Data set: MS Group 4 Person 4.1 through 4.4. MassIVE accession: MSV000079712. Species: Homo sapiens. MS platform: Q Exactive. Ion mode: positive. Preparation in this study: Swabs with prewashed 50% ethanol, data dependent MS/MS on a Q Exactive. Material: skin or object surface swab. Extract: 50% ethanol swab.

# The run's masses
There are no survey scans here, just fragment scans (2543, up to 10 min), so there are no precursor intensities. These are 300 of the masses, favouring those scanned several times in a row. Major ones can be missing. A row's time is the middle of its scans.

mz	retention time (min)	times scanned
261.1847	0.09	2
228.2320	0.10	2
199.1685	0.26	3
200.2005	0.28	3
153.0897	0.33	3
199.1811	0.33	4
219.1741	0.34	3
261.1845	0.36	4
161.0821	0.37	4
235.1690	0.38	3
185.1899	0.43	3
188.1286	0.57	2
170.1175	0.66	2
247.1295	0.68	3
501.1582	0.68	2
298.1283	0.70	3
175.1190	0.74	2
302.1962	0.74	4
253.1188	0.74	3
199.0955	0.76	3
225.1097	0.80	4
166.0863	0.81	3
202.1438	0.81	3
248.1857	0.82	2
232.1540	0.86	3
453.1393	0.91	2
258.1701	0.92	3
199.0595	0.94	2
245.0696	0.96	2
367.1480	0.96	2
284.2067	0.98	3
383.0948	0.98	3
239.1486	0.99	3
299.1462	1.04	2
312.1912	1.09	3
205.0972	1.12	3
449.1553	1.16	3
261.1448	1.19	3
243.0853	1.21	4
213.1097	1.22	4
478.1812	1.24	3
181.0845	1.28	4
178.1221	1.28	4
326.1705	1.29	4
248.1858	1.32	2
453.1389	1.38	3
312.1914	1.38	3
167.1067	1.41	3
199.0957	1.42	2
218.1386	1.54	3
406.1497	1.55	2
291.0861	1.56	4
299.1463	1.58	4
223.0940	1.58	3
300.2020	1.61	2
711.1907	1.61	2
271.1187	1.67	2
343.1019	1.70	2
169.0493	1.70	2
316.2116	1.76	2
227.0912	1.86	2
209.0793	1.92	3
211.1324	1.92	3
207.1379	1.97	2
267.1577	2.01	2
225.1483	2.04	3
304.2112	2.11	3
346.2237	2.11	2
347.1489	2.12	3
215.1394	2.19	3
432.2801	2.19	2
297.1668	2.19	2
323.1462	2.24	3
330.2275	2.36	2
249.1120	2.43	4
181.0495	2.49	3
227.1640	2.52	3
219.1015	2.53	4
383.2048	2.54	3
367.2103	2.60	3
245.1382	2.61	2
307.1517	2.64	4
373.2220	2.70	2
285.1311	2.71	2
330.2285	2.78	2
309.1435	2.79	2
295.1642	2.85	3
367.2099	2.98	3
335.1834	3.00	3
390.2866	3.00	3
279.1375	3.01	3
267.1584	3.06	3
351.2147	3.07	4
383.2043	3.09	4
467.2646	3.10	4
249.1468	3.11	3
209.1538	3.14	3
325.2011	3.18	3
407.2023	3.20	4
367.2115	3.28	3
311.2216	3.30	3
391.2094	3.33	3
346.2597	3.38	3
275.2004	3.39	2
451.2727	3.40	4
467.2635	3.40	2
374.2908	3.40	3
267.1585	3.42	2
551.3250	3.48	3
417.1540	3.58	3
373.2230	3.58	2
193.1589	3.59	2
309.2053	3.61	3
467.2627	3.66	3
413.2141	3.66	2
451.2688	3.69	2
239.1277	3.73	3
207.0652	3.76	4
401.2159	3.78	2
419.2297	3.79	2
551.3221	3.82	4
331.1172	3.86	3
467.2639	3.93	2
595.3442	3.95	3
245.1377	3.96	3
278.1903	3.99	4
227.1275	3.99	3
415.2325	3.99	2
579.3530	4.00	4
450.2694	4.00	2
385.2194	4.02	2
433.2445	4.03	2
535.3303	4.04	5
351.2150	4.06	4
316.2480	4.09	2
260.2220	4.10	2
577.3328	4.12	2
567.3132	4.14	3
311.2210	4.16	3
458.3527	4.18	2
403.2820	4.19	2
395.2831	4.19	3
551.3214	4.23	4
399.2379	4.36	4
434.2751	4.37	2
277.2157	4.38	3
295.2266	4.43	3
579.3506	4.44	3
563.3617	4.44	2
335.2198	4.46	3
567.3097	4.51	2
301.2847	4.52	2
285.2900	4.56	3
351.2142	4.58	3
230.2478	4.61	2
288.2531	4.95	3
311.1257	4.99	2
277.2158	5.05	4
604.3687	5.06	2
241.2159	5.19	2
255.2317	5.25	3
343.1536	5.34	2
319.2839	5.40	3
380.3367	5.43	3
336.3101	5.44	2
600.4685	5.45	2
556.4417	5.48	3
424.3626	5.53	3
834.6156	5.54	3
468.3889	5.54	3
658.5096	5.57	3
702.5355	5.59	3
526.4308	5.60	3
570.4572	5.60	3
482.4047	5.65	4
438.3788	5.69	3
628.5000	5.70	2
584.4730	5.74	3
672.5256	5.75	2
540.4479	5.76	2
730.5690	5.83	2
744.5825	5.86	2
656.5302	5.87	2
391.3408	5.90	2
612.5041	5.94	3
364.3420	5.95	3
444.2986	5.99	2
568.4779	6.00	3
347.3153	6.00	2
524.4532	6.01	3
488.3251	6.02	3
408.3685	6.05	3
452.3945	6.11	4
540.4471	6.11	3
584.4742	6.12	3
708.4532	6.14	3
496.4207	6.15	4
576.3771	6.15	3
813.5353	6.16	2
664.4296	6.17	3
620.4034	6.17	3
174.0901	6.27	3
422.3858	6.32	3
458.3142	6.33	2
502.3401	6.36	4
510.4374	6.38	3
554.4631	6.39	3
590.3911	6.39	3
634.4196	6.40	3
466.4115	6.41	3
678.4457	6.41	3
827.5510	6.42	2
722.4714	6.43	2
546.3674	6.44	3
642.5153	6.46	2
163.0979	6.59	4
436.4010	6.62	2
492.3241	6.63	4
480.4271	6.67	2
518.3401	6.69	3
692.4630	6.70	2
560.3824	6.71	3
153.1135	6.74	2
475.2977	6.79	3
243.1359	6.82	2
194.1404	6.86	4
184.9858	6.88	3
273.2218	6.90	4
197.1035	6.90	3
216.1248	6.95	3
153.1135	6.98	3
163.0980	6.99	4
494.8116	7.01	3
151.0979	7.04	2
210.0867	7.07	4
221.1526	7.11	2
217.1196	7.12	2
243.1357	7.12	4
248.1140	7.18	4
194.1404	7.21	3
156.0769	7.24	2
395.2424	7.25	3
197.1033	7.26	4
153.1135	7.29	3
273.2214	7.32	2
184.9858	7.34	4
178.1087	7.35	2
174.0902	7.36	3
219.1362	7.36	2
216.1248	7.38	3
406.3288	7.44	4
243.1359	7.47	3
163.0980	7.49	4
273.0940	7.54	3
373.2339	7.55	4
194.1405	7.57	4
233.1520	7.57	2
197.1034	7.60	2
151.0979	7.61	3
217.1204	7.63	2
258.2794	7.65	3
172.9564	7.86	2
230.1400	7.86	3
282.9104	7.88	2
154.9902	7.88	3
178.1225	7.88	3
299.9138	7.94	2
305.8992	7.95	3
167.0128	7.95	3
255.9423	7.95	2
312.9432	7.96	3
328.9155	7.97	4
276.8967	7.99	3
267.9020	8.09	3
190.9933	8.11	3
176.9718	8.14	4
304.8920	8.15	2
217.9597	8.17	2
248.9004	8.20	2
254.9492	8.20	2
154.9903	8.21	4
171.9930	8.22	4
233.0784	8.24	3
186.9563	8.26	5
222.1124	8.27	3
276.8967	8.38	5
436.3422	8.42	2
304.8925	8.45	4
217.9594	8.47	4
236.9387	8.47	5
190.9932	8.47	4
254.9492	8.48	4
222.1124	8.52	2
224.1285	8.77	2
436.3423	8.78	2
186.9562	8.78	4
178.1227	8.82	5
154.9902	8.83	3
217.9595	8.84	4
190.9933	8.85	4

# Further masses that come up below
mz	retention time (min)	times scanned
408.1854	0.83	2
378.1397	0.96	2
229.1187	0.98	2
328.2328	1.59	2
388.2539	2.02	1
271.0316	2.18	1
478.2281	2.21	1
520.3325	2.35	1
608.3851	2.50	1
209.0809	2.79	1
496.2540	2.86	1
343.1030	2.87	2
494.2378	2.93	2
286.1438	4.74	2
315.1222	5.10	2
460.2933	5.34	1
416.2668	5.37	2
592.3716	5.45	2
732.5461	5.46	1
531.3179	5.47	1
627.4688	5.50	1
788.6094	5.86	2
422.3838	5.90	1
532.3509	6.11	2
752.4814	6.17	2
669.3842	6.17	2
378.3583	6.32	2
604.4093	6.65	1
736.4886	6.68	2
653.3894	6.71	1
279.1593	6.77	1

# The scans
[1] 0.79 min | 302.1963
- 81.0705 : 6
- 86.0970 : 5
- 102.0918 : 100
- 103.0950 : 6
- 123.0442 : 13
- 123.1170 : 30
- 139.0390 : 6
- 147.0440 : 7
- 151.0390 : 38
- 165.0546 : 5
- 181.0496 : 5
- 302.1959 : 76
[M+H]+ of C15H27NO5, probably CC1(C)CC(OC(=O)CCC(=O)O)CC(C)(C)N1CCO. Confidence 0.71.
Candidates for C15H27NO5 [M+H]+, with the chance of each: CC1(C)CC(OC(=O)CCC(=O)O)CC(C)(C)N1CCO (0.71); something else (0.29)
Peaks: 81.0705 C6H9+; 86.0970 C5H12N+; 102.0918 C5H12NO+; 123.0442 C7H7O2+; 123.1170 C9H15+ (C6H13NO5 lost); 139.0390 C7H7O3+; 147.0440 C9H7O2+; 151.0390 C8H7O3+; 165.0546 C9H9O3+; 302.1959 precursor

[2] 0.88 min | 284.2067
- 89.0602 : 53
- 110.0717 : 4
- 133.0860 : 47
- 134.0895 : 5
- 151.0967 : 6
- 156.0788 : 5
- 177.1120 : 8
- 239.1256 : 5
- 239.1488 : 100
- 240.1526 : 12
Tentatively 3,6,9,12,15-Pentaoxaheptadecan-1-ol, CCOCCOCCOCCOCCOCCO (C12H26O6, [M+NH4]+). Confidence 0.54. Class: Organooxygen compounds.
Candidates for C12H26O6 [M+NH4]+, with the chance of each: 3,6,9,12,15-Pentaoxaheptadecan-1-ol, CCOCCOCCOCCOCCOCCO (0.54); something else (0.46)
Peaks: 89.0602 C4H9O2+; 133.0860 C6H13O3+; 151.0967 C6H15O4+ (C6H15NO2 lost); 239.1488 C10H23O6+ (C2H7N lost)

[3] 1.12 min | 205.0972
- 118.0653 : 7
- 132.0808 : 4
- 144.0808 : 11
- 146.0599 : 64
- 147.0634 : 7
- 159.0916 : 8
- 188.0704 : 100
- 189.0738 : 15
[M+H]+, C11H12N2O2, NC(Cc1c[nH]c2ccccc12)C(=O)O, Tryptophan [level 2] Could also be O=C(O)CNCc1c[nH]c2ccccc12. Belongs to Organoheterocyclic compounds / Indoles and derivatives.
Peaks: 118.0653 C8H8N+ (C3H5NO2 lost); 132.0808 C9H10N+ (C2H3NO2 lost); 144.0808 C10H10N+ (CH3NO2 lost); 146.0599 C9H8NO+ (C2H5NO lost); 159.0916 C10H11N2+ (CH2O2 lost); 188.0704 C11H10NO2+ (NH3 lost)

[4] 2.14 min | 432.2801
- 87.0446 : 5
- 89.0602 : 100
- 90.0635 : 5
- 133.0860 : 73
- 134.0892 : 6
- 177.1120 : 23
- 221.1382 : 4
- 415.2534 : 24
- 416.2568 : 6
[M+NH4]+ of C18H38O10, probably Nonaethylene glycol, OCCOCCOCCOCCOCCOCCOCCOCCOCCO. Confidence 0.88. Class: Organooxygen compounds.
Candidates for C18H38O10 [M+NH4]+, with the chance of each: Nonaethylene glycol, OCCOCCOCCOCCOCCOCCOCCOCCOCCO (0.88); something else (0.12)
Peaks: 87.0446 C4H7O2+; 89.0602 C4H9O2+ (piece *CCOCCO); 133.0860 C6H13O3+ (piece *CCOCCOCCO); 177.1120 C8H17O4+ (piece *CCOCCOCCOCCO); 221.1382 C10H21O5+ (piece *CCOCCOCCOCCOCCO); 415.2534 C18H39O10+ (NH3 lost)

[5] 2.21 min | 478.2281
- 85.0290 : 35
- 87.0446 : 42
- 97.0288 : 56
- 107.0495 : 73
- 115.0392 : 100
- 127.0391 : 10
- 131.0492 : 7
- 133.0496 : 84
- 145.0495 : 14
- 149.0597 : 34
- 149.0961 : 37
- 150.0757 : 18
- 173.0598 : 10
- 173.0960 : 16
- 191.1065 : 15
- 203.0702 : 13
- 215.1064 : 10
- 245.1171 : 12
Level 2: C21H32O11 | [M+NH4]+ | CC(CCc1ccc(O)cc1)OC1OC(COC2OCC(O)(CO)C2O)C(O)C(O)C1O Regioisomers cannot be ruled out by MS2. Belongs to Lipids and lipid-like molecules > Fatty Acyls.
Peaks: 85.0290 C4H5O2+; 87.0446 C4H7O2+; 97.0288 C5H5O2+; 107.0495 C7H7O+; 115.0392 C5H7O3+; 127.0391 C6H7O3+; 131.0492 C9H7O+; 133.0496 C5H9O4+; 145.0495 C6H9O4+; 149.0597 C9H9O2+; 149.0961 C10H13O+; 150.0757 C5H12NO4+; 173.0598 C11H9O2+; 173.0960 C12H13O+; 191.1065 C12H15O2+; 203.0702 C12H11O3+; 215.1064 C14H15O2+; 245.1171 C15H17O3+

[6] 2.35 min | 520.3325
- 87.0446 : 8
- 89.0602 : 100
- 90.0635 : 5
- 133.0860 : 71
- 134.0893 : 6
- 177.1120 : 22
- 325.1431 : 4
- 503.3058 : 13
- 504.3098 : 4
[M+NH4]+, C22H46O12, O(CCOCCOCCOCCOCCO)CCOCCOCCOCCOCCOCCO, undecaethylene glycol [level 2]. Belongs to Organic oxygen compounds / Organooxygen compounds.
Peaks: 87.0446 C4H7O2+; 89.0602 C4H9O2+ (piece *CCOCCO); 133.0860 C6H13O3+ (piece *CCOCCOCCO); 177.1120 C8H17O4+ (piece *CCOCCOCCOCCO); 503.3058 C22H47O12+ (NH3 lost)

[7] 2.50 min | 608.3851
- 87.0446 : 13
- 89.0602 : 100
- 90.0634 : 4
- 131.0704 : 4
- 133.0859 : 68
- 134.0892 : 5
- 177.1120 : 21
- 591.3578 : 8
C26H54O14, [M+NH4]+: HO-PEG13-OH or an isomer (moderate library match). OCCOCCOCCOCCOCCOCCOCCOCCOCCOCCOCCOCCOCCO.
Peaks: 87.0446 C4H7O2+; 89.0602 C4H9O2+; 133.0859 C6H13O3+; 177.1120 C8H17O4+

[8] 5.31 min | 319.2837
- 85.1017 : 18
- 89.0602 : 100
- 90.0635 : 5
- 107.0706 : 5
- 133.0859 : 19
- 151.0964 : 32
Tentative: Triethylene Glycol Monododecyl Ether (C18H38O4, [M+H]+), O(CCO)CCOCCOCCCCCCCCCCCC, or a close isomer. Branching and double-bond position are not determined by this spectrum.
Peaks: 85.1017 C6H13+; 107.0706 C4H11O3+; 151.0964 C6H15O4+ (C12H24 lost)

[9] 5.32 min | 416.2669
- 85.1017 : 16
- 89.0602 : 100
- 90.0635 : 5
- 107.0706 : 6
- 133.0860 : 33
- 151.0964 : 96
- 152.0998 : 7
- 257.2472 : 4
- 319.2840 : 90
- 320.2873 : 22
[M+NH4]+ of C18H38O7S; probably 2-[2-(2-dodecoxyethoxy)ethoxy]ethyl hydrogen sulfate, CCCCCCCCCCCCOCCOCCOCCOS(=O)(=O)O or a near isomer. Confidence 0.70. Class: Organic sulfuric acids and derivatives.
Peaks: 85.1017 C6H13+; 89.0602 C4H9O2+; 107.0706 C4H11O3+; 133.0860 C6H13O3+; 151.0964 C6H15O4+; 257.2472 C16H33O2+; 319.2840 C18H39O4+ (H3NO3S lost)

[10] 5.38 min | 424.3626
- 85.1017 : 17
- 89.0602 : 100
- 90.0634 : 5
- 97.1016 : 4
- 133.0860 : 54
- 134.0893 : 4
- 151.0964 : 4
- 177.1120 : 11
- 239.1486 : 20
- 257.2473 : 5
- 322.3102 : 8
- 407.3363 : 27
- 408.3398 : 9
[M+NH4]+ of C22H46O6; probably Laureth-5, CCCCCCCCCCCCOCCOCCOCCOCCOCCO or a near isomer. Confidence 0.81. Class: Organooxygen compounds.
Peaks: 85.1017 C6H13+; 97.1016 C7H13+; 151.0964 C6H15O4+; 239.1486 C10H23O6+ (C12H27N lost); 322.3102 C21H40NO+; 407.3363 C22H47O6+ (NH3 lost)

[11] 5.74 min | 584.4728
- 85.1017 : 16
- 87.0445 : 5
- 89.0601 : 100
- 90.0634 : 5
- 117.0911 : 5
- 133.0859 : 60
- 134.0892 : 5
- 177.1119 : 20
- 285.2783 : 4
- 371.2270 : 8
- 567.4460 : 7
Tentatively CCCCCCCCCCCCCCOCCOCCOCCOCCOCCOCCOCCOCCO or a related isomer (C30H62O9, [M+NH4]+). Confidence 0.65. Class: Organooxygen compounds.
Peaks: 85.1017 C6H13+; 87.0445 C4H7O2+; 89.0601 C4H9O2+; 117.0911 C6H13O2+; 133.0859 C6H13O3+; 177.1119 C8H17O4+; 285.2783 C18H37O2+; 371.2270 C16H35O9+; 567.4460 C30H63O9+ (NH3 lost)

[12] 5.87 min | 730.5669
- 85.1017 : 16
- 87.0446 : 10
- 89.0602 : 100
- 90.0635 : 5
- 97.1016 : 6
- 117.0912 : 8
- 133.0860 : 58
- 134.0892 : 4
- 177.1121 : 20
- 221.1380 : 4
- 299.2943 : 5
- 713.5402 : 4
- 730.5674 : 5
Tentatively CCCCCCCCCCCCCCCOCCOCCOCCOCCOCCOCCOCCOCCOCCOCCOCCO or a related isomer (C37H76O12, [M+NH4]+). Confidence 0.52. Class: Organooxygen compounds.
Candidates for C37H76O12 [M+NH4]+, with the chance of each: CCCCCCCCCCCCCCCOCCOCCOCCOCCOCCOCCOCCOCCOCCOCCOCCO (0.41); something else (0.59)
Peaks: 85.1017 C6H13+; 87.0446 C4H7O2+; 89.0602 C4H9O2+; 97.1016 C7H13+; 117.0912 C6H13O2+; 133.0860 C6H13O3+; 177.1121 C8H17O4+; 221.1380 C10H21O5+; 299.2943 C19H39O2+; 713.5402 C37H77O12+ (NH3 lost); 730.5674 precursor

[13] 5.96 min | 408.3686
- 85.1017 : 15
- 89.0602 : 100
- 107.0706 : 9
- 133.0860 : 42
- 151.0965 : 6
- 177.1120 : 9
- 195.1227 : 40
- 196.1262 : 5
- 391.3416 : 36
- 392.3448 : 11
Tentatively 2-[2-[2-(2-tetradecoxyethoxy)ethoxy]ethoxy]ethanol, CCCCCCCCCCCCCCOCCOCCOCCOCCO or a related isomer (C22H46O5, [M+NH4]+). Confidence 0.69. Class: Organooxygen compounds.
Peaks: 85.1017 C6H13+; 107.0706 C4H11O3+; 151.0965 C6H15O4+; 195.1227 C8H19O5+; 391.3416 C22H47O5+ (NH3 lost)

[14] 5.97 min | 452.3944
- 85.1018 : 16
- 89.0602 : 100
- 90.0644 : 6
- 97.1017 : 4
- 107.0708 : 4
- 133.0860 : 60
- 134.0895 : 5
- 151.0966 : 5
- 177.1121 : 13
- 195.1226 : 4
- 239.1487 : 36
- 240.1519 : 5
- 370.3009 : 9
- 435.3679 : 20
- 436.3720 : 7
[M+NH4]+ of C24H50O6; probably CCCCCCCCCCCCCCOCCOCCOCCOCCOCCO or a near isomer. Confidence 0.72. Class: Organooxygen compounds.
Peaks: 85.1018 C6H13+; 97.1017 C7H13+; 107.0708 C4H11O3+; 151.0966 C6H15O4+; 195.1226 C8H19O5+; 239.1487 C10H23O6+; 435.3679 C24H51O6+ (NH3 lost)

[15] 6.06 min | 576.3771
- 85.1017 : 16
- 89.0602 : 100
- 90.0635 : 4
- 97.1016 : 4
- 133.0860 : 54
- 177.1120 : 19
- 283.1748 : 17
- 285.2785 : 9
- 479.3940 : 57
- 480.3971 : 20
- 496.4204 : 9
Tentatively CCCCCCCCCCCCCCOCCOCCOCCOCCOCCOCCOS(=O)(=O)O or a related isomer (C26H54O10S, [M+NH4]+). Confidence 0.54. Class: Organic sulfuric acids and derivatives.
Peaks: 85.1017 C6H13+; 89.0602 C4H9O2+; 97.1016 C7H13+; 133.0860 C6H13O3+; 177.1120 C8H17O4+; 283.1748 C12H27O7+; 285.2785 C18H37O2+; 479.3940 C26H55O7+ (H3NO3S lost)

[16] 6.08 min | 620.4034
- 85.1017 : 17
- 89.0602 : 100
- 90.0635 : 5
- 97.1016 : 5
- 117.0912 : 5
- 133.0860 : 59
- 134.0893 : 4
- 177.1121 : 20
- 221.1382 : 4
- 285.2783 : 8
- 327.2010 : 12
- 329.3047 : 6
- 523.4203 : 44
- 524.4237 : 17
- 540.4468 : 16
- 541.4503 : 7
[M+NH4]+ of C28H58O11S; probably CCCCCCCCCCCCCCOCCOCCOCCOCCOCCOCCOCCOS(=O)(=O)O or a near isomer. Confidence 0.71. Class: Organic sulfuric acids and derivatives.
Peaks: 85.1017 C6H13+; 89.0602 C4H9O2+; 97.1016 C7H13+; 117.0912 C6H13O2+; 133.0860 C6H13O3+; 177.1121 C8H17O4+; 221.1382 C10H21O5+; 285.2783 C18H37O2+; 327.2010 C14H31O8+; 329.3047 C20H41O3+; 523.4203 C28H59O8+ (H3NO3S lost)

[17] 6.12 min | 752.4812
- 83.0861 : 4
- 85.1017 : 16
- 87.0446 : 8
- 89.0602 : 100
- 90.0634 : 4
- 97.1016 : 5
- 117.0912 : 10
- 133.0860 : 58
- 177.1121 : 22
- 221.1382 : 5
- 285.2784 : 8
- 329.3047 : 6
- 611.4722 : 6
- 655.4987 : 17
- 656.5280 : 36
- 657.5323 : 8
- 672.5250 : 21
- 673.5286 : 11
Tentatively CCCCCCCCCCCCCCOCCOCCOCCOCCOCCOCCOCCOCCOCCOCCOS(=O)(=O)O or a related isomer (C34H70O14S, [M+NH4]+). Confidence 0.55.
Peaks: 83.0861 C6H11+; 85.1017 C6H13+; 87.0446 C4H7O2+; 89.0602 C4H9O2+; 97.1016 C7H13+; 117.0912 C6H13O2+; 133.0860 C6H13O3+; 177.1121 C8H17O4+; 221.1382 C10H21O5+; 285.2784 C18H37O2+; 329.3047 C20H41O3+; 611.4722 C32H67O10+ (C2H7NO4S lost); 655.4987 C34H71O11+ (H3NO3S lost)

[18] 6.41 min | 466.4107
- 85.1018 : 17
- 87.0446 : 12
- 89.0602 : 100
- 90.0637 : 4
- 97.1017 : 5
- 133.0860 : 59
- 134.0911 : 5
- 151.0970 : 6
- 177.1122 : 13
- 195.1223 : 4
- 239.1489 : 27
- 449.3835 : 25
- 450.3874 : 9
Tentatively CCCCCCCCCCCCCCCOCCOCCOCCOCCOCCO or a related isomer (C25H52O6, [M+NH4]+). Confidence 0.54. Class: Organooxygen compounds.
Peaks: 85.1018 C6H13+; 87.0446 C4H7O2+; 97.1017 C7H13+; 151.0970 C6H15O4+; 195.1223 C8H19O5+; 239.1489 C10H23O6+; 449.3835 C25H53O6+ (NH3 lost)

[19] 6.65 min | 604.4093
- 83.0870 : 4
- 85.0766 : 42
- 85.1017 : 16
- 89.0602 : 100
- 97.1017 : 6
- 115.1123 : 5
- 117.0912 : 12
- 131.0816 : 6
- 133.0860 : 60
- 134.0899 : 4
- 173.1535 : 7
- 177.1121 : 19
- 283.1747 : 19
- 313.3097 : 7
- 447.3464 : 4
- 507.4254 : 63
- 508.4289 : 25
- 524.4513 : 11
Tentatively CCCCCCCCCCCCCCCCOCCOCCOCCOCCOCCOCCOS(=O)(=O)O or a related isomer (C28H58O10S, [M+NH4]+). Confidence 0.67. Class: Organic sulfuric acids and derivatives.
Peaks: 85.1017 C6H13+; 89.0602 C4H9O2+; 97.1017 C7H13+; 115.1123 C7H15O+; 117.0912 C6H13O2+; 133.0860 C6H13O3+; 173.1535 C10H21O2+; 177.1121 C8H17O4+; 283.1747 C12H27O7+; 313.3097 C20H41O2+; 507.4254 C28H59O7+ (H3NO3S lost)

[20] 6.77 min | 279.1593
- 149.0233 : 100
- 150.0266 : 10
Tentatively Dibutyl phthalate, CCCCOC(=O)c1ccccc1C(=O)OCCCC or a related isomer (C16H22O4, [M+H]+). Confidence 0.66. Class: Benzene and substituted derivatives.
Peaks: 149.0233 C8H5O3+ (C8H18O lost)

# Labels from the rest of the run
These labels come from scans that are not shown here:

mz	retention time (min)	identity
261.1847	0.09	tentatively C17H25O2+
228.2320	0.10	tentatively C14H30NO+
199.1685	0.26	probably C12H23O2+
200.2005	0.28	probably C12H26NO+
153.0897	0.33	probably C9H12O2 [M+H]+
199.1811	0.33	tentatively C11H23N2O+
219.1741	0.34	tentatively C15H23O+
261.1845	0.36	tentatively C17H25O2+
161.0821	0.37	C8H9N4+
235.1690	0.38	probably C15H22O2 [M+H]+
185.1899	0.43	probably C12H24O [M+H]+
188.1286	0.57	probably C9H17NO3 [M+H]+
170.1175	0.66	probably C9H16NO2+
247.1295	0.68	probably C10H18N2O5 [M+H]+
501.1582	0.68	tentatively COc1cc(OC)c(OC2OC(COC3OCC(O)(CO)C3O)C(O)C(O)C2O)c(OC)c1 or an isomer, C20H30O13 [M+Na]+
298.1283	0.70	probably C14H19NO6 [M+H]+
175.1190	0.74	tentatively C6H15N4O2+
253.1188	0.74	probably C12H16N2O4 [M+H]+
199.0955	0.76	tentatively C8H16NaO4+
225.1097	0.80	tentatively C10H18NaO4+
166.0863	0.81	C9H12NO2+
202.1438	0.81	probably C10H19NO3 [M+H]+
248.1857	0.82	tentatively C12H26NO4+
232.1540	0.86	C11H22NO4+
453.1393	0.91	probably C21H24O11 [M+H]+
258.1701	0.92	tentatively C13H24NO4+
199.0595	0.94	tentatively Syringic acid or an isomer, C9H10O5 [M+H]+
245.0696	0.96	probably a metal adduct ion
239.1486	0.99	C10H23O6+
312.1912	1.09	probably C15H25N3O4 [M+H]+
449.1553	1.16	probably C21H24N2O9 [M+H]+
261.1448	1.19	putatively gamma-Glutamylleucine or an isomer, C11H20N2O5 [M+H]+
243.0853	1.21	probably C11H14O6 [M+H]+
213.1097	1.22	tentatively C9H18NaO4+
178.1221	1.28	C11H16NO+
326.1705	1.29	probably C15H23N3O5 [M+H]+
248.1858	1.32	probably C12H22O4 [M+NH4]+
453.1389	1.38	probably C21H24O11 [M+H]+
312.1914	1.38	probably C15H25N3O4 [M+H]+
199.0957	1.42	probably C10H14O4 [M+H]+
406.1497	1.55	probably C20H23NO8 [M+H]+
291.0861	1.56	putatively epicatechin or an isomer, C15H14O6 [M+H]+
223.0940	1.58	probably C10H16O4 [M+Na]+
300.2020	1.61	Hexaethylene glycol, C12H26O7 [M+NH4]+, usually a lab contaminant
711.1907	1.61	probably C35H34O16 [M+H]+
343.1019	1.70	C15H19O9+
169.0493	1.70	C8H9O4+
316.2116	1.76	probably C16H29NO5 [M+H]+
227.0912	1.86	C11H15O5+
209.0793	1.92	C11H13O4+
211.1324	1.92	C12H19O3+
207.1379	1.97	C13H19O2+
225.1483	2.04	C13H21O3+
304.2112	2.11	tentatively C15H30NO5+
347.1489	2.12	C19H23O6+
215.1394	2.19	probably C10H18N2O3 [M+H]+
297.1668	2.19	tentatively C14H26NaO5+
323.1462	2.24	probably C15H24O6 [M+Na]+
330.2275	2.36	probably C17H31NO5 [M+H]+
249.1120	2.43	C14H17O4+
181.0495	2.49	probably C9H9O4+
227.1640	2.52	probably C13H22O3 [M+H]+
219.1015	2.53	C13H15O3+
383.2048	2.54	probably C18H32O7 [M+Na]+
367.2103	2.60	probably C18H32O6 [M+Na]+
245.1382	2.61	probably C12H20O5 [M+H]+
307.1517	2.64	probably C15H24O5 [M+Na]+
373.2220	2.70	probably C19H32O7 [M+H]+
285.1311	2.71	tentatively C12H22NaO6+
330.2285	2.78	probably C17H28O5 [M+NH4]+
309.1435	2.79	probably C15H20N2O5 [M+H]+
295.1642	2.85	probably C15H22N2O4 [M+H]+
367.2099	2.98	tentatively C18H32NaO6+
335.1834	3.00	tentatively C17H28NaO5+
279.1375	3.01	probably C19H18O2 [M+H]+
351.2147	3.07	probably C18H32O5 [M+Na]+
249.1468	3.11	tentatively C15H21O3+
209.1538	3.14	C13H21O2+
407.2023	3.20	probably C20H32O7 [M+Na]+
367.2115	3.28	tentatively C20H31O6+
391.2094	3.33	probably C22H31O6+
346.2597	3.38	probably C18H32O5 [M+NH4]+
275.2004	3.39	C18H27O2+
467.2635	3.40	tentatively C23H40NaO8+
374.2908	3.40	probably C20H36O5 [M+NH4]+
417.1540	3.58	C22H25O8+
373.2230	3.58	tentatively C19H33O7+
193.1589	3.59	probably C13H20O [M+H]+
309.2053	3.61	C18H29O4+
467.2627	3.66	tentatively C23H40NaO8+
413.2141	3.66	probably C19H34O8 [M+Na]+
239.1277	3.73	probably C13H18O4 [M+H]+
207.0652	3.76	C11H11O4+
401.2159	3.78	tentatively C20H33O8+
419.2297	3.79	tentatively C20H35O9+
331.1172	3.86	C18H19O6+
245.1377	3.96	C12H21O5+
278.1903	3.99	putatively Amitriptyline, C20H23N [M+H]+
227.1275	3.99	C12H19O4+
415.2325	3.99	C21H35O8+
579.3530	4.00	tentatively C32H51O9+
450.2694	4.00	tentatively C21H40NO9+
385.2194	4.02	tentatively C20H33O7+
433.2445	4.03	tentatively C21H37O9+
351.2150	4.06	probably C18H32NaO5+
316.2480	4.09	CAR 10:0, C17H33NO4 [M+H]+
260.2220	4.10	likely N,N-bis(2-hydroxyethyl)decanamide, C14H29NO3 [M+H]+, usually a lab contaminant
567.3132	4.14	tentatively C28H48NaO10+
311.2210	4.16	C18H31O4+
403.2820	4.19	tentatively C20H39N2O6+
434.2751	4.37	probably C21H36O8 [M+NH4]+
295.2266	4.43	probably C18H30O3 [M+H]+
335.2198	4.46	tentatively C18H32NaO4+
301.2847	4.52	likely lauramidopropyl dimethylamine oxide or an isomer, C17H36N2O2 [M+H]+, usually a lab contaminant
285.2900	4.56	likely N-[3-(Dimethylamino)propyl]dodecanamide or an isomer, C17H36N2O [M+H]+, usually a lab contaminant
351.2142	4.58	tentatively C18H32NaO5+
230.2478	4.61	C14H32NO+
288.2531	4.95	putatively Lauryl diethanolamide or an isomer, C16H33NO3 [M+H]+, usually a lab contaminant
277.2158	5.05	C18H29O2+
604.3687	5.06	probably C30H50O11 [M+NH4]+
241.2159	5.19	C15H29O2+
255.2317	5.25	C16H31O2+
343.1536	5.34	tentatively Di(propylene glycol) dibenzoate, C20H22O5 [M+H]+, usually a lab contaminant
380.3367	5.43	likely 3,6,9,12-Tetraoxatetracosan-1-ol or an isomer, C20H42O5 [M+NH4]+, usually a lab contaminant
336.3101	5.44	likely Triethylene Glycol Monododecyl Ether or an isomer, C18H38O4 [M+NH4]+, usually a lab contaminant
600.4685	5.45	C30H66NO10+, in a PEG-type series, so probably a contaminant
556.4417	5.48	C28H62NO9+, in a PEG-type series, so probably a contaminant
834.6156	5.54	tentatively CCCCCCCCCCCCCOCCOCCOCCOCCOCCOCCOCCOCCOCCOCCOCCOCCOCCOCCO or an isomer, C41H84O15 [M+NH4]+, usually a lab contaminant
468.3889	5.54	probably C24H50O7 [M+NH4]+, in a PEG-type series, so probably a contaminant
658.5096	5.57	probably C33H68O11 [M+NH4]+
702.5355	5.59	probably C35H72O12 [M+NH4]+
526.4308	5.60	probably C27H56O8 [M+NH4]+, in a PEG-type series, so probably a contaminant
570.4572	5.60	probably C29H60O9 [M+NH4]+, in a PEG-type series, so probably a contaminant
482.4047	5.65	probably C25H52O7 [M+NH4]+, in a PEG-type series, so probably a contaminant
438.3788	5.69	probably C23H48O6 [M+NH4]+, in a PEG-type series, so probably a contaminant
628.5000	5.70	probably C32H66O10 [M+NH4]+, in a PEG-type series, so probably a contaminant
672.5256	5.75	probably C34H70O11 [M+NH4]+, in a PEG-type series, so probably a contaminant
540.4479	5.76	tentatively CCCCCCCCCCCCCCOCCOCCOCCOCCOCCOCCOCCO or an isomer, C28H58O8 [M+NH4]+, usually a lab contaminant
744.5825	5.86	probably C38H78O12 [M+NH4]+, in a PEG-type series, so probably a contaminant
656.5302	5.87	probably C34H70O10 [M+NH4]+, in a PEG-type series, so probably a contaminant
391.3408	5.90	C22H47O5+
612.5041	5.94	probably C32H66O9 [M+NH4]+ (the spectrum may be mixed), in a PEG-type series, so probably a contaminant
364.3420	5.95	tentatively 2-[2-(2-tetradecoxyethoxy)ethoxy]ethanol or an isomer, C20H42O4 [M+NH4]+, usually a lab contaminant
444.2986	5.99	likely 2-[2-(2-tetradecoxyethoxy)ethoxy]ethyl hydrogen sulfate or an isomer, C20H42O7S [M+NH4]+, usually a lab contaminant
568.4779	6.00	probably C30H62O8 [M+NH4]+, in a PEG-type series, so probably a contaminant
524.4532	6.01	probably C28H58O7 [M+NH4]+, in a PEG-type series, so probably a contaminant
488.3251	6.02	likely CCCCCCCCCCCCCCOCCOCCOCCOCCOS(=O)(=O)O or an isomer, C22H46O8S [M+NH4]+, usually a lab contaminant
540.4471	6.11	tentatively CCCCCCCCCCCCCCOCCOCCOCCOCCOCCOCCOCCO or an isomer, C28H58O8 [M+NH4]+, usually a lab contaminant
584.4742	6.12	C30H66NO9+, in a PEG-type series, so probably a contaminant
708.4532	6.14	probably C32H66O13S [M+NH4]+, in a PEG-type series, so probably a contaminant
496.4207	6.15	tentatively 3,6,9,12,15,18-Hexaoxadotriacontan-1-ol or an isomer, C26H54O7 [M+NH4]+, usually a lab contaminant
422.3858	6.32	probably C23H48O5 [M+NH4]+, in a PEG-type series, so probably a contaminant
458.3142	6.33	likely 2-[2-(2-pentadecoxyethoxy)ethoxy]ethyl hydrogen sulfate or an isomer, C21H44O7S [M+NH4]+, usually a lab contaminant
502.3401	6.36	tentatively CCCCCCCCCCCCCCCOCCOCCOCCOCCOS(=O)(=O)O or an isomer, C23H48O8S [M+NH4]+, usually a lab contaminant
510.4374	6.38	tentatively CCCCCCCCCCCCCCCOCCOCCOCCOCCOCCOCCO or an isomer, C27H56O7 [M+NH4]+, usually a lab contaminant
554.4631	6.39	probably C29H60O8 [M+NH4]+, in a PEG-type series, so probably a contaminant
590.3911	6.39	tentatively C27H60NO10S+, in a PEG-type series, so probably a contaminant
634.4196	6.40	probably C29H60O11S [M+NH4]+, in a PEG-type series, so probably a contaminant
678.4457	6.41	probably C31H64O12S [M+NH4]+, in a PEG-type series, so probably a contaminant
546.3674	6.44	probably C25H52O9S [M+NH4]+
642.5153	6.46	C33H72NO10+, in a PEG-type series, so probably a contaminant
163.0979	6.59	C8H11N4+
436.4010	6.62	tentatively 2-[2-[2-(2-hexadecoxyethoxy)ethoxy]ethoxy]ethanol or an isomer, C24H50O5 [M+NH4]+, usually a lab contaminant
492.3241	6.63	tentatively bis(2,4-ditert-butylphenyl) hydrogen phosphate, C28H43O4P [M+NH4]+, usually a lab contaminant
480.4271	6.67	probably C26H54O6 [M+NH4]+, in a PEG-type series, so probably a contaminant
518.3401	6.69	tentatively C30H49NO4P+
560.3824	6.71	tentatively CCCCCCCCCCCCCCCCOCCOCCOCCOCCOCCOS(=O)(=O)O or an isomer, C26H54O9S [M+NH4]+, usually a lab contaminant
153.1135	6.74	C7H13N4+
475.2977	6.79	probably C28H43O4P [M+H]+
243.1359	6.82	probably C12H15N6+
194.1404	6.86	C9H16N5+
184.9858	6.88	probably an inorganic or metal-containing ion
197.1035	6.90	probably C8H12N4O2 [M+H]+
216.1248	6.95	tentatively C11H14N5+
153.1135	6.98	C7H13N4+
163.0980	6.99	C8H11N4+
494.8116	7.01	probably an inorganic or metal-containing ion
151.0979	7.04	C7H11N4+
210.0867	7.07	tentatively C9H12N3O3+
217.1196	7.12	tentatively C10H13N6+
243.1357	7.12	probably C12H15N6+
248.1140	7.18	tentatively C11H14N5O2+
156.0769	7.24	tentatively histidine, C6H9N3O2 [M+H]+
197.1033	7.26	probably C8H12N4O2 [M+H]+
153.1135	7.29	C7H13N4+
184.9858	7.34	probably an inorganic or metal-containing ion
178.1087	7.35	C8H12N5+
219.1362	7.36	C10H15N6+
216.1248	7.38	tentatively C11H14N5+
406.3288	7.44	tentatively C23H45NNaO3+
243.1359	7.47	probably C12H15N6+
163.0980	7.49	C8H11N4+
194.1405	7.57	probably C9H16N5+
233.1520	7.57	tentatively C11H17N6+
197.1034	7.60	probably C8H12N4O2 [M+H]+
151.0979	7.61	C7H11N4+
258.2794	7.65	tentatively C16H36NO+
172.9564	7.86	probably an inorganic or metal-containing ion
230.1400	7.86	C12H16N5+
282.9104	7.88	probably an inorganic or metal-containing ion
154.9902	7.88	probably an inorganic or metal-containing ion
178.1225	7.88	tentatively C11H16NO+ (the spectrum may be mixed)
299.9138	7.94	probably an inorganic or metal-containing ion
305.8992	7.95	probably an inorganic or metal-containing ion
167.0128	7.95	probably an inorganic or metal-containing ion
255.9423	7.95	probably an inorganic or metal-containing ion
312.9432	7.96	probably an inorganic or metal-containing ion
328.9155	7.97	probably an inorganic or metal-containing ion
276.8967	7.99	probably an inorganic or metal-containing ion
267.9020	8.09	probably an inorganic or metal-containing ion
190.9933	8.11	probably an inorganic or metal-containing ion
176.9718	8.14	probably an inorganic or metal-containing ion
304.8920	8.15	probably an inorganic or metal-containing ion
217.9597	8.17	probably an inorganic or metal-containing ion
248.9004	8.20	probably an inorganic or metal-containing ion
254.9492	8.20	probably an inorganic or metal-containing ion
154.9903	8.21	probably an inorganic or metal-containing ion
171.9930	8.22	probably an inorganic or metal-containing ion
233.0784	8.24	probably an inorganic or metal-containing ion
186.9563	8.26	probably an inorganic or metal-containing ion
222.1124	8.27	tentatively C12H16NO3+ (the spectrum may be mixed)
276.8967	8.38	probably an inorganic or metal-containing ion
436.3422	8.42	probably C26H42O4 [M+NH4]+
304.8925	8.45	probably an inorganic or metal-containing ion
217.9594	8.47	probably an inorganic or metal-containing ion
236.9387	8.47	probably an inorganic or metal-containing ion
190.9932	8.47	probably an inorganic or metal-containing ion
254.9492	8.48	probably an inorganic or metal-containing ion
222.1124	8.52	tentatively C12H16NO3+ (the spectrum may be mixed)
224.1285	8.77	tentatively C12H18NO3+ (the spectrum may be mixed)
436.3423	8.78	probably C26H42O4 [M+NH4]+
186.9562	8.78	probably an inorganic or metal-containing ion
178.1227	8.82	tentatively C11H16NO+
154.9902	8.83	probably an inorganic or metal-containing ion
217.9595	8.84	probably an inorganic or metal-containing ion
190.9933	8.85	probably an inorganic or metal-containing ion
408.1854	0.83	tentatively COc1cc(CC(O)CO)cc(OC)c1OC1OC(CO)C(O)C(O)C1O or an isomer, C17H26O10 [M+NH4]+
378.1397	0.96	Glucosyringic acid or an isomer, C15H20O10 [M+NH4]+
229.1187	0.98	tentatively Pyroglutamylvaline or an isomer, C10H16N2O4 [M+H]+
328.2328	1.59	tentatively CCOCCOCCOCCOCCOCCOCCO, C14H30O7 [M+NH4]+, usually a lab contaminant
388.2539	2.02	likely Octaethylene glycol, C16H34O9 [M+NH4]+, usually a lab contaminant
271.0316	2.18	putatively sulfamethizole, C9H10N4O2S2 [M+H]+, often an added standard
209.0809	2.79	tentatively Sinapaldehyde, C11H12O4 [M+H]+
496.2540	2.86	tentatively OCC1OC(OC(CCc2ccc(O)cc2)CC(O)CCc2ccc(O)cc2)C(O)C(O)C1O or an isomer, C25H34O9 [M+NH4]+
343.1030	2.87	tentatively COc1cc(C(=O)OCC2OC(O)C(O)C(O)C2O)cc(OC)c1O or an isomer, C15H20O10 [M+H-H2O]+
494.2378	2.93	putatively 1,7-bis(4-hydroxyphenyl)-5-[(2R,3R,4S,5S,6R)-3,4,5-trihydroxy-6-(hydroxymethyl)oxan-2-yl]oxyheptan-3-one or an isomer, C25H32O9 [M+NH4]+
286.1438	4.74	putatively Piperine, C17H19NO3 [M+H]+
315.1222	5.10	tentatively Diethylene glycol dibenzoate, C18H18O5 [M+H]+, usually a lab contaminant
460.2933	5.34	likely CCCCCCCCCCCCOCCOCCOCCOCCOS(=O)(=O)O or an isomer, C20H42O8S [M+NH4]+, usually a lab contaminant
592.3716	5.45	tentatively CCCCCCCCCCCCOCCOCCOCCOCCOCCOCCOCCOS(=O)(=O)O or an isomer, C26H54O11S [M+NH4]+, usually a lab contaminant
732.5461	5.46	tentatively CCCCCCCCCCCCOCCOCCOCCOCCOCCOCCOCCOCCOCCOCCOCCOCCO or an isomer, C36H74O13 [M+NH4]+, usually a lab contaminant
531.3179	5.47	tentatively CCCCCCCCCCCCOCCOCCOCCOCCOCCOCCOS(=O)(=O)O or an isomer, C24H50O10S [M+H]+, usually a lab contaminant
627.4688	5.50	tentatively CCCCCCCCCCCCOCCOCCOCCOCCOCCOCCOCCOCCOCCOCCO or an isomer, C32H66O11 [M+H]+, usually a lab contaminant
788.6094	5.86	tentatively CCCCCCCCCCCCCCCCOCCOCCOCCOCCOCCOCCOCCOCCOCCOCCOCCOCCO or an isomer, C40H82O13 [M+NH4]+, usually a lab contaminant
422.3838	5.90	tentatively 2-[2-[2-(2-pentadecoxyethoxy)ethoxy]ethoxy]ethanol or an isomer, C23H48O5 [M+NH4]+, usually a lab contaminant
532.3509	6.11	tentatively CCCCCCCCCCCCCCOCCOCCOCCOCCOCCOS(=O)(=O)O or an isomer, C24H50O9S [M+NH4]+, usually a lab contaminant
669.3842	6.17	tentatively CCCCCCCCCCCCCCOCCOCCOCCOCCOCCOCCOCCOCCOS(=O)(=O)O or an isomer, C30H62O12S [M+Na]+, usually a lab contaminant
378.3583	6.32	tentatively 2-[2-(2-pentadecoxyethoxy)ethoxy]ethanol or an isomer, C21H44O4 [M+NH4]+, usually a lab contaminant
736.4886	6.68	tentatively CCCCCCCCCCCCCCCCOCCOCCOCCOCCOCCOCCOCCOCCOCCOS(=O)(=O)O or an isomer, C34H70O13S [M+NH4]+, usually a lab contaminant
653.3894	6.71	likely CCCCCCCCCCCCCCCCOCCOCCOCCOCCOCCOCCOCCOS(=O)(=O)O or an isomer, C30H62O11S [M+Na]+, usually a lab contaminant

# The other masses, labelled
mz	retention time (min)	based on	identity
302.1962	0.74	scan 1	likely CC1(C)CC(OC(=O)CCC(=O)O)CC(C)(C)N1CCO, C15H27NO5 [M+H]+, usually a lab contaminant
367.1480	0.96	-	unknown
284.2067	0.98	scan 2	tentatively 3,6,9,12,15-Pentaoxaheptadecan-1-ol, C12H26O6 [M+NH4]+, usually a lab contaminant
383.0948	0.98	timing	probably [M+Na]+ of the molecule that gives 378.1397 (Glucosyringic acid or an isomer)
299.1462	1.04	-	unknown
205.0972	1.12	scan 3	putatively Tryptophan or an isomer, C11H12N2O2 [M+H]+
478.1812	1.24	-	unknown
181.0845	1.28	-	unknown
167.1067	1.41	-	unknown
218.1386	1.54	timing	probably [M+NH4]+ of the molecule that gives 223.0940 (C10H16O4)
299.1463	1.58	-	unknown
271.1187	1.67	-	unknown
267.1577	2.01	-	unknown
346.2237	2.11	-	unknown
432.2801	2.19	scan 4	likely Nonaethylene glycol, C18H38O10 [M+NH4]+, usually a lab contaminant
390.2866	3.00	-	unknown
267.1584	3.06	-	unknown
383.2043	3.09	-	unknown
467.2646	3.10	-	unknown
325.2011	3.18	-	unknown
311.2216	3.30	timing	probably [M+H-H2O]+ of the molecule that gives 346.2597 (C18H32O5)
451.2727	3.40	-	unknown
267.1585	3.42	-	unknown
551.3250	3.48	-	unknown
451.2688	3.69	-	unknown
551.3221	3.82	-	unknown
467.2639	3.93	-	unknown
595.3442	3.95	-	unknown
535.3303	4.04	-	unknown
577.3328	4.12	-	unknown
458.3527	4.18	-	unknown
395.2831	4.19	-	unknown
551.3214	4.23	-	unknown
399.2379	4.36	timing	probably [M+H-H2O]+ of the molecule that gives 434.2751 (C21H36O8)
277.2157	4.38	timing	probably [M+H-H2O]+ of the molecule that gives 295.2266 (C18H30O3)
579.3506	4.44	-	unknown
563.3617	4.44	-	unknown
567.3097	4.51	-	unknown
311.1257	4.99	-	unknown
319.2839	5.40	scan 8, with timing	probably [M+H]+ of the molecule that gives 336.3101 (likely Triethylene Glycol Monododecyl Ether or an isomer), usually a lab contaminant
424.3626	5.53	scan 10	likely Laureth-5 or an isomer, C22H46O6 [M+NH4]+, usually a lab contaminant
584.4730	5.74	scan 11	tentatively CCCCCCCCCCCCCCOCCOCCOCCOCCOCCOCCOCCOCCO or an isomer, C30H62O9 [M+NH4]+, usually a lab contaminant
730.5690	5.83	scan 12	tentatively CCCCCCCCCCCCCCCOCCOCCOCCOCCOCCOCCOCCOCCOCCOCCOCCO or an isomer, C37H76O12 [M+NH4]+, usually a lab contaminant
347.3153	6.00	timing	probably [M+H]+ of the molecule that gives 364.3420 (tentatively 2-[2-(2-tetradecoxyethoxy)ethoxy]ethanol or an isomer), usually a lab contaminant
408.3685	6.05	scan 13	tentatively 2-[2-[2-(2-tetradecoxyethoxy)ethoxy]ethoxy]ethanol or an isomer, C22H46O5 [M+NH4]+, usually a lab contaminant
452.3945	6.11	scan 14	likely CCCCCCCCCCCCCCOCCOCCOCCOCCOCCO or an isomer, C24H50O6 [M+NH4]+, usually a lab contaminant
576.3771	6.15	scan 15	tentatively CCCCCCCCCCCCCCOCCOCCOCCOCCOCCOCCOS(=O)(=O)O or an isomer, C26H54O10S [M+NH4]+, usually a lab contaminant
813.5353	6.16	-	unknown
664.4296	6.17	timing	probably [M+NH4]+ of the molecule that gives 669.3842 (C30H62O12S), usually a lab contaminant
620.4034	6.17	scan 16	likely CCCCCCCCCCCCCCOCCOCCOCCOCCOCCOCCOCCOS(=O)(=O)O or an isomer, C28H58O11S [M+NH4]+, usually a lab contaminant
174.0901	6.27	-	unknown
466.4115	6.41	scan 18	tentatively CCCCCCCCCCCCCCCOCCOCCOCCOCCOCCO or an isomer, C25H52O6 [M+NH4]+, usually a lab contaminant
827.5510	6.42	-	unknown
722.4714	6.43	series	likely a PEG-type polymer or detergent, in a series with steps of C2H4O
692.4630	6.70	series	likely a PEG-type polymer or detergent, in a series with steps of C2H4O
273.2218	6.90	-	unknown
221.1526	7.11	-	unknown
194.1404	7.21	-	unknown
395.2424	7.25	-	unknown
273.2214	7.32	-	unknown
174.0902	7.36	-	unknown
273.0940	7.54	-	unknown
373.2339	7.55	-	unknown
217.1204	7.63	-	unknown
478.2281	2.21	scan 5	putatively CC(CCc1ccc(O)cc1)OC1OC(COC2OCC(O)(CO)C2O)C(O)C(O)C1O or an isomer, C21H32O11 [M+NH4]+
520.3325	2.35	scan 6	putatively undecaethylene glycol, C22H46O12 [M+NH4]+, usually a lab contaminant
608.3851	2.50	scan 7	tentatively HO-PEG13-OH or an isomer, C26H54O14 [M+NH4]+, usually a lab contaminant
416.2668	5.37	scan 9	likely 2-[2-(2-dodecoxyethoxy)ethoxy]ethyl hydrogen sulfate or an isomer, C18H38O7S [M+NH4]+, usually a lab contaminant
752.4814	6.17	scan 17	tentatively CCCCCCCCCCCCCCOCCOCCOCCOCCOCCOCCOCCOCCOCCOCCOS(=O)(=O)O or an isomer, C34H70O14S [M+NH4]+, usually a lab contaminant
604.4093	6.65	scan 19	tentatively CCCCCCCCCCCCCCCCOCCOCCOCCOCCOCCOCCOS(=O)(=O)O or an isomer, C28H58O10S [M+NH4]+, usually a lab contaminant
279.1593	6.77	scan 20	tentatively Dibutyl phthalate or an isomer, C16H22O4 [M+H]+, usually a lab contaminant

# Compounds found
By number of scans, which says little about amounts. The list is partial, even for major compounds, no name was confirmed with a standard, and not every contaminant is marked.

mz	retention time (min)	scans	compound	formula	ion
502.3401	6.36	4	tentatively CCCCCCCCCCCCCCCOCCOCCOCCOCCOS(=O)(=O)O or an isomer, usually a lab contaminant	C23H48O8S	[M+NH4]+
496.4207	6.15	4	tentatively 3,6,9,12,15,18-Hexaoxadotriacontan-1-ol or an isomer, usually a lab contaminant	C26H54O7	[M+NH4]+
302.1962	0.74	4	likely CC1(C)CC(OC(=O)CCC(=O)O)CC(C)(C)N1CCO, usually a lab contaminant	C15H27NO5	[M+H]+
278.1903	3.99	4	putatively Amitriptyline	C20H23N	[M+H]+
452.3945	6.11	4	likely CCCCCCCCCCCCCCOCCOCCOCCOCCOCCO or an isomer, usually a lab contaminant	C24H50O6	[M+NH4]+
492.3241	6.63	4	tentatively bis(2,4-ditert-butylphenyl) hydrogen phosphate, usually a lab contaminant	C28H43O4P	[M+NH4]+
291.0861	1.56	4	putatively epicatechin or an isomer	C15H14O6	[M+H]+
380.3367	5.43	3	likely 3,6,9,12-Tetraoxatetracosan-1-ol or an isomer, usually a lab contaminant	C20H42O5	[M+NH4]+
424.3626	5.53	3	likely Laureth-5 or an isomer, usually a lab contaminant	C22H46O6	[M+NH4]+
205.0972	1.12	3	putatively Tryptophan or an isomer	C11H12N2O2	[M+H]+
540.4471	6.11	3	tentatively CCCCCCCCCCCCCCOCCOCCOCCOCCOCCOCCOCCO or an isomer, usually a lab contaminant	C28H58O8	[M+NH4]+
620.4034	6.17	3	likely CCCCCCCCCCCCCCOCCOCCOCCOCCOCCOCCOCCOS(=O)(=O)O or an isomer, usually a lab contaminant	C28H58O11S	[M+NH4]+
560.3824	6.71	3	tentatively CCCCCCCCCCCCCCCCOCCOCCOCCOCCOCCOS(=O)(=O)O or an isomer, usually a lab contaminant	C26H54O9S	[M+NH4]+
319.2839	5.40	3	likely Triethylene Glycol Monododecyl Ether or an isomer, usually a lab contaminant	C18H38O4	probably [M+H]+
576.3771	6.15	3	tentatively CCCCCCCCCCCCCCOCCOCCOCCOCCOCCOCCOS(=O)(=O)O or an isomer, usually a lab contaminant	C26H54O10S	[M+NH4]+
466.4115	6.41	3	tentatively CCCCCCCCCCCCCCCOCCOCCOCCOCCOCCO or an isomer, usually a lab contaminant	C25H52O6	[M+NH4]+
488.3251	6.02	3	likely CCCCCCCCCCCCCCOCCOCCOCCOCCOS(=O)(=O)O or an isomer, usually a lab contaminant	C22H46O8S	[M+NH4]+
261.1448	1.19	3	putatively gamma-Glutamylleucine or an isomer	C11H20N2O5	[M+H]+
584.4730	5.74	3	tentatively CCCCCCCCCCCCCCOCCOCCOCCOCCOCCOCCOCCOCCO or an isomer, usually a lab contaminant	C30H62O9	[M+NH4]+
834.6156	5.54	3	tentatively CCCCCCCCCCCCCOCCOCCOCCOCCOCCOCCOCCOCCOCCOCCOCCOCCOCCOCCO or an isomer, usually a lab contaminant	C41H84O15	[M+NH4]+
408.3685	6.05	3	tentatively 2-[2-[2-(2-tetradecoxyethoxy)ethoxy]ethoxy]ethanol or an isomer, usually a lab contaminant	C22H46O5	[M+NH4]+
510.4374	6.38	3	tentatively CCCCCCCCCCCCCCCOCCOCCOCCOCCOCCOCCO or an isomer, usually a lab contaminant	C27H56O7	[M+NH4]+
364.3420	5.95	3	tentatively 2-[2-(2-tetradecoxyethoxy)ethoxy]ethanol or an isomer, usually a lab contaminant	C20H42O4	[M+NH4]+
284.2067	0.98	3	tentatively 3,6,9,12,15-Pentaoxaheptadecan-1-ol, usually a lab contaminant	C12H26O6	[M+NH4]+
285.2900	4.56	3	likely N-[3-(Dimethylamino)propyl]dodecanamide or an isomer, usually a lab contaminant	C17H36N2O	[M+H]+
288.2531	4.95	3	putatively Lauryl diethanolamide or an isomer, usually a lab contaminant	C16H33NO3	[M+H]+
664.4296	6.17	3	tentatively CCCCCCCCCCCCCCOCCOCCOCCOCCOCCOCCOCCOCCOS(=O)(=O)O or an isomer, usually a lab contaminant	C30H62O12S	probably [M+NH4]+
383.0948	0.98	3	Glucosyringic acid or an isomer	C15H20O10	probably [M+Na]+
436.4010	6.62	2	tentatively 2-[2-[2-(2-hexadecoxyethoxy)ethoxy]ethoxy]ethanol or an isomer, usually a lab contaminant	C24H50O5	[M+NH4]+
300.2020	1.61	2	Hexaethylene glycol, usually a lab contaminant	C12H26O7	[M+NH4]+
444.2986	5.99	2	likely 2-[2-(2-tetradecoxyethoxy)ethoxy]ethyl hydrogen sulfate or an isomer, usually a lab contaminant	C20H42O7S	[M+NH4]+
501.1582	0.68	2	tentatively COc1cc(OC)c(OC2OC(COC3OCC(O)(CO)C3O)C(O)C(O)C2O)c(OC)c1 or an isomer	C20H30O13	[M+Na]+
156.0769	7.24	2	tentatively histidine	C6H9N3O2	[M+H]+
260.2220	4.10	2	likely N,N-bis(2-hydroxyethyl)decanamide, usually a lab contaminant	C14H29NO3	[M+H]+
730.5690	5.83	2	tentatively CCCCCCCCCCCCCCCOCCOCCOCCOCCOCCOCCOCCOCCOCCOCCOCCO or an isomer, usually a lab contaminant	C37H76O12	[M+NH4]+
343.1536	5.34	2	tentatively Di(propylene glycol) dibenzoate, usually a lab contaminant	C20H22O5	[M+H]+
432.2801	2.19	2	likely Nonaethylene glycol, usually a lab contaminant	C18H38O10	[M+NH4]+
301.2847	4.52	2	likely lauramidopropyl dimethylamine oxide or an isomer, usually a lab contaminant	C17H36N2O2	[M+H]+
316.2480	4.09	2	CAR 10:0	C17H33NO4	[M+H]+
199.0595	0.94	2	tentatively Syringic acid or an isomer	C9H10O5	[M+H]+
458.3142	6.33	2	likely 2-[2-(2-pentadecoxyethoxy)ethoxy]ethyl hydrogen sulfate or an isomer, usually a lab contaminant	C21H44O7S	[M+NH4]+
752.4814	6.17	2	tentatively CCCCCCCCCCCCCCOCCOCCOCCOCCOCCOCCOCCOCCOCCOCCOS(=O)(=O)O or an isomer, usually a lab contaminant	C34H70O14S	[M+NH4]+
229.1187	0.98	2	tentatively Pyroglutamylvaline or an isomer	C10H16N2O4	[M+H]+
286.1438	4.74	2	putatively Piperine	C17H19NO3	[M+H]+
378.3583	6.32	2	tentatively 2-[2-(2-pentadecoxyethoxy)ethoxy]ethanol or an isomer, usually a lab contaminant	C21H44O4	[M+NH4]+
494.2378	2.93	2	putatively 1,7-bis(4-hydroxyphenyl)-5-[(2R,3R,4S,5S,6R)-3,4,5-trihydroxy-6-(hydroxymethyl)oxan-2-yl]oxyheptan-3-one or an isomer	C25H32O9	[M+NH4]+
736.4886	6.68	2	tentatively CCCCCCCCCCCCCCCCOCCOCCOCCOCCOCCOCCOCCOCCOCCOS(=O)(=O)O or an isomer, usually a lab contaminant	C34H70O13S	[M+NH4]+
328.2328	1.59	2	tentatively CCOCCOCCOCCOCCOCCOCCO, usually a lab contaminant	C14H30O7	[M+NH4]+
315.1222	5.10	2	tentatively Diethylene glycol dibenzoate, usually a lab contaminant	C18H18O5	[M+H]+
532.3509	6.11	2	tentatively CCCCCCCCCCCCCCOCCOCCOCCOCCOCCOS(=O)(=O)O or an isomer, usually a lab contaminant	C24H50O9S	[M+NH4]+
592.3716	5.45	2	tentatively CCCCCCCCCCCCOCCOCCOCCOCCOCCOCCOCCOS(=O)(=O)O or an isomer, usually a lab contaminant	C26H54O11S	[M+NH4]+
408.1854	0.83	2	tentatively COc1cc(CC(O)CO)cc(OC)c1OC1OC(CO)C(O)C(O)C1O or an isomer	C17H26O10	[M+NH4]+
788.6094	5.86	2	tentatively CCCCCCCCCCCCCCCCOCCOCCOCCOCCOCCOCCOCCOCCOCCOCCOCCOCCO or an isomer, usually a lab contaminant	C40H82O13	[M+NH4]+
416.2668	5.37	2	likely 2-[2-(2-dodecoxyethoxy)ethoxy]ethyl hydrogen sulfate or an isomer, usually a lab contaminant	C18H38O7S	[M+NH4]+
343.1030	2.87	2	tentatively COc1cc(C(=O)OCC2OC(O)C(O)C(O)C2O)cc(OC)c1O or an isomer	C15H20O10	[M+H-H2O]+
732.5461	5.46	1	tentatively CCCCCCCCCCCCOCCOCCOCCOCCOCCOCCOCCOCCOCCOCCOCCOCCO or an isomer, usually a lab contaminant	C36H74O13	[M+NH4]+
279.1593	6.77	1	tentatively Dibutyl phthalate or an isomer, usually a lab contaminant	C16H22O4	[M+H]+
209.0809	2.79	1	tentatively Sinapaldehyde	C11H12O4	[M+H]+
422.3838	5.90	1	tentatively 2-[2-[2-(2-pentadecoxyethoxy)ethoxy]ethoxy]ethanol or an isomer, usually a lab contaminant	C23H48O5	[M+NH4]+
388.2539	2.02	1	likely Octaethylene glycol, usually a lab contaminant	C16H34O9	[M+NH4]+
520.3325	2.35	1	putatively undecaethylene glycol, usually a lab contaminant	C22H46O12	[M+NH4]+
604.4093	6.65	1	tentatively CCCCCCCCCCCCCCCCOCCOCCOCCOCCOCCOCCOS(=O)(=O)O or an isomer, usually a lab contaminant	C28H58O10S	[M+NH4]+
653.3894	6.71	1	likely CCCCCCCCCCCCCCCCOCCOCCOCCOCCOCCOCCOCCOS(=O)(=O)O or an isomer, usually a lab contaminant	C30H62O11S	[M+Na]+
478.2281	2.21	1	putatively CC(CCc1ccc(O)cc1)OC1OC(COC2OCC(O)(CO)C2O)C(O)C(O)C1O or an isomer	C21H32O11	[M+NH4]+
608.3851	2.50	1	tentatively HO-PEG13-OH or an isomer, usually a lab contaminant	C26H54O14	[M+NH4]+
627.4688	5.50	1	tentatively CCCCCCCCCCCCOCCOCCOCCOCCOCCOCCOCCOCCOCCOCCO or an isomer, usually a lab contaminant	C32H66O11	[M+H]+
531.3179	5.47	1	tentatively CCCCCCCCCCCCOCCOCCOCCOCCOCCOCCOS(=O)(=O)O or an isomer, usually a lab contaminant	C24H50O10S	[M+H]+
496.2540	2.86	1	tentatively OCC1OC(OC(CCc2ccc(O)cc2)CC(O)CCc2ccc(O)cc2)C(O)C(O)C1O or an isomer	C25H34O9	[M+NH4]+
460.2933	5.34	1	likely CCCCCCCCCCCCOCCOCCOCCOCCOS(=O)(=O)O or an isomer, usually a lab contaminant	C20H42O8S	[M+NH4]+
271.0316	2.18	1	putatively sulfamethizole, often an added standard	C9H10N4O2S2	[M+H]+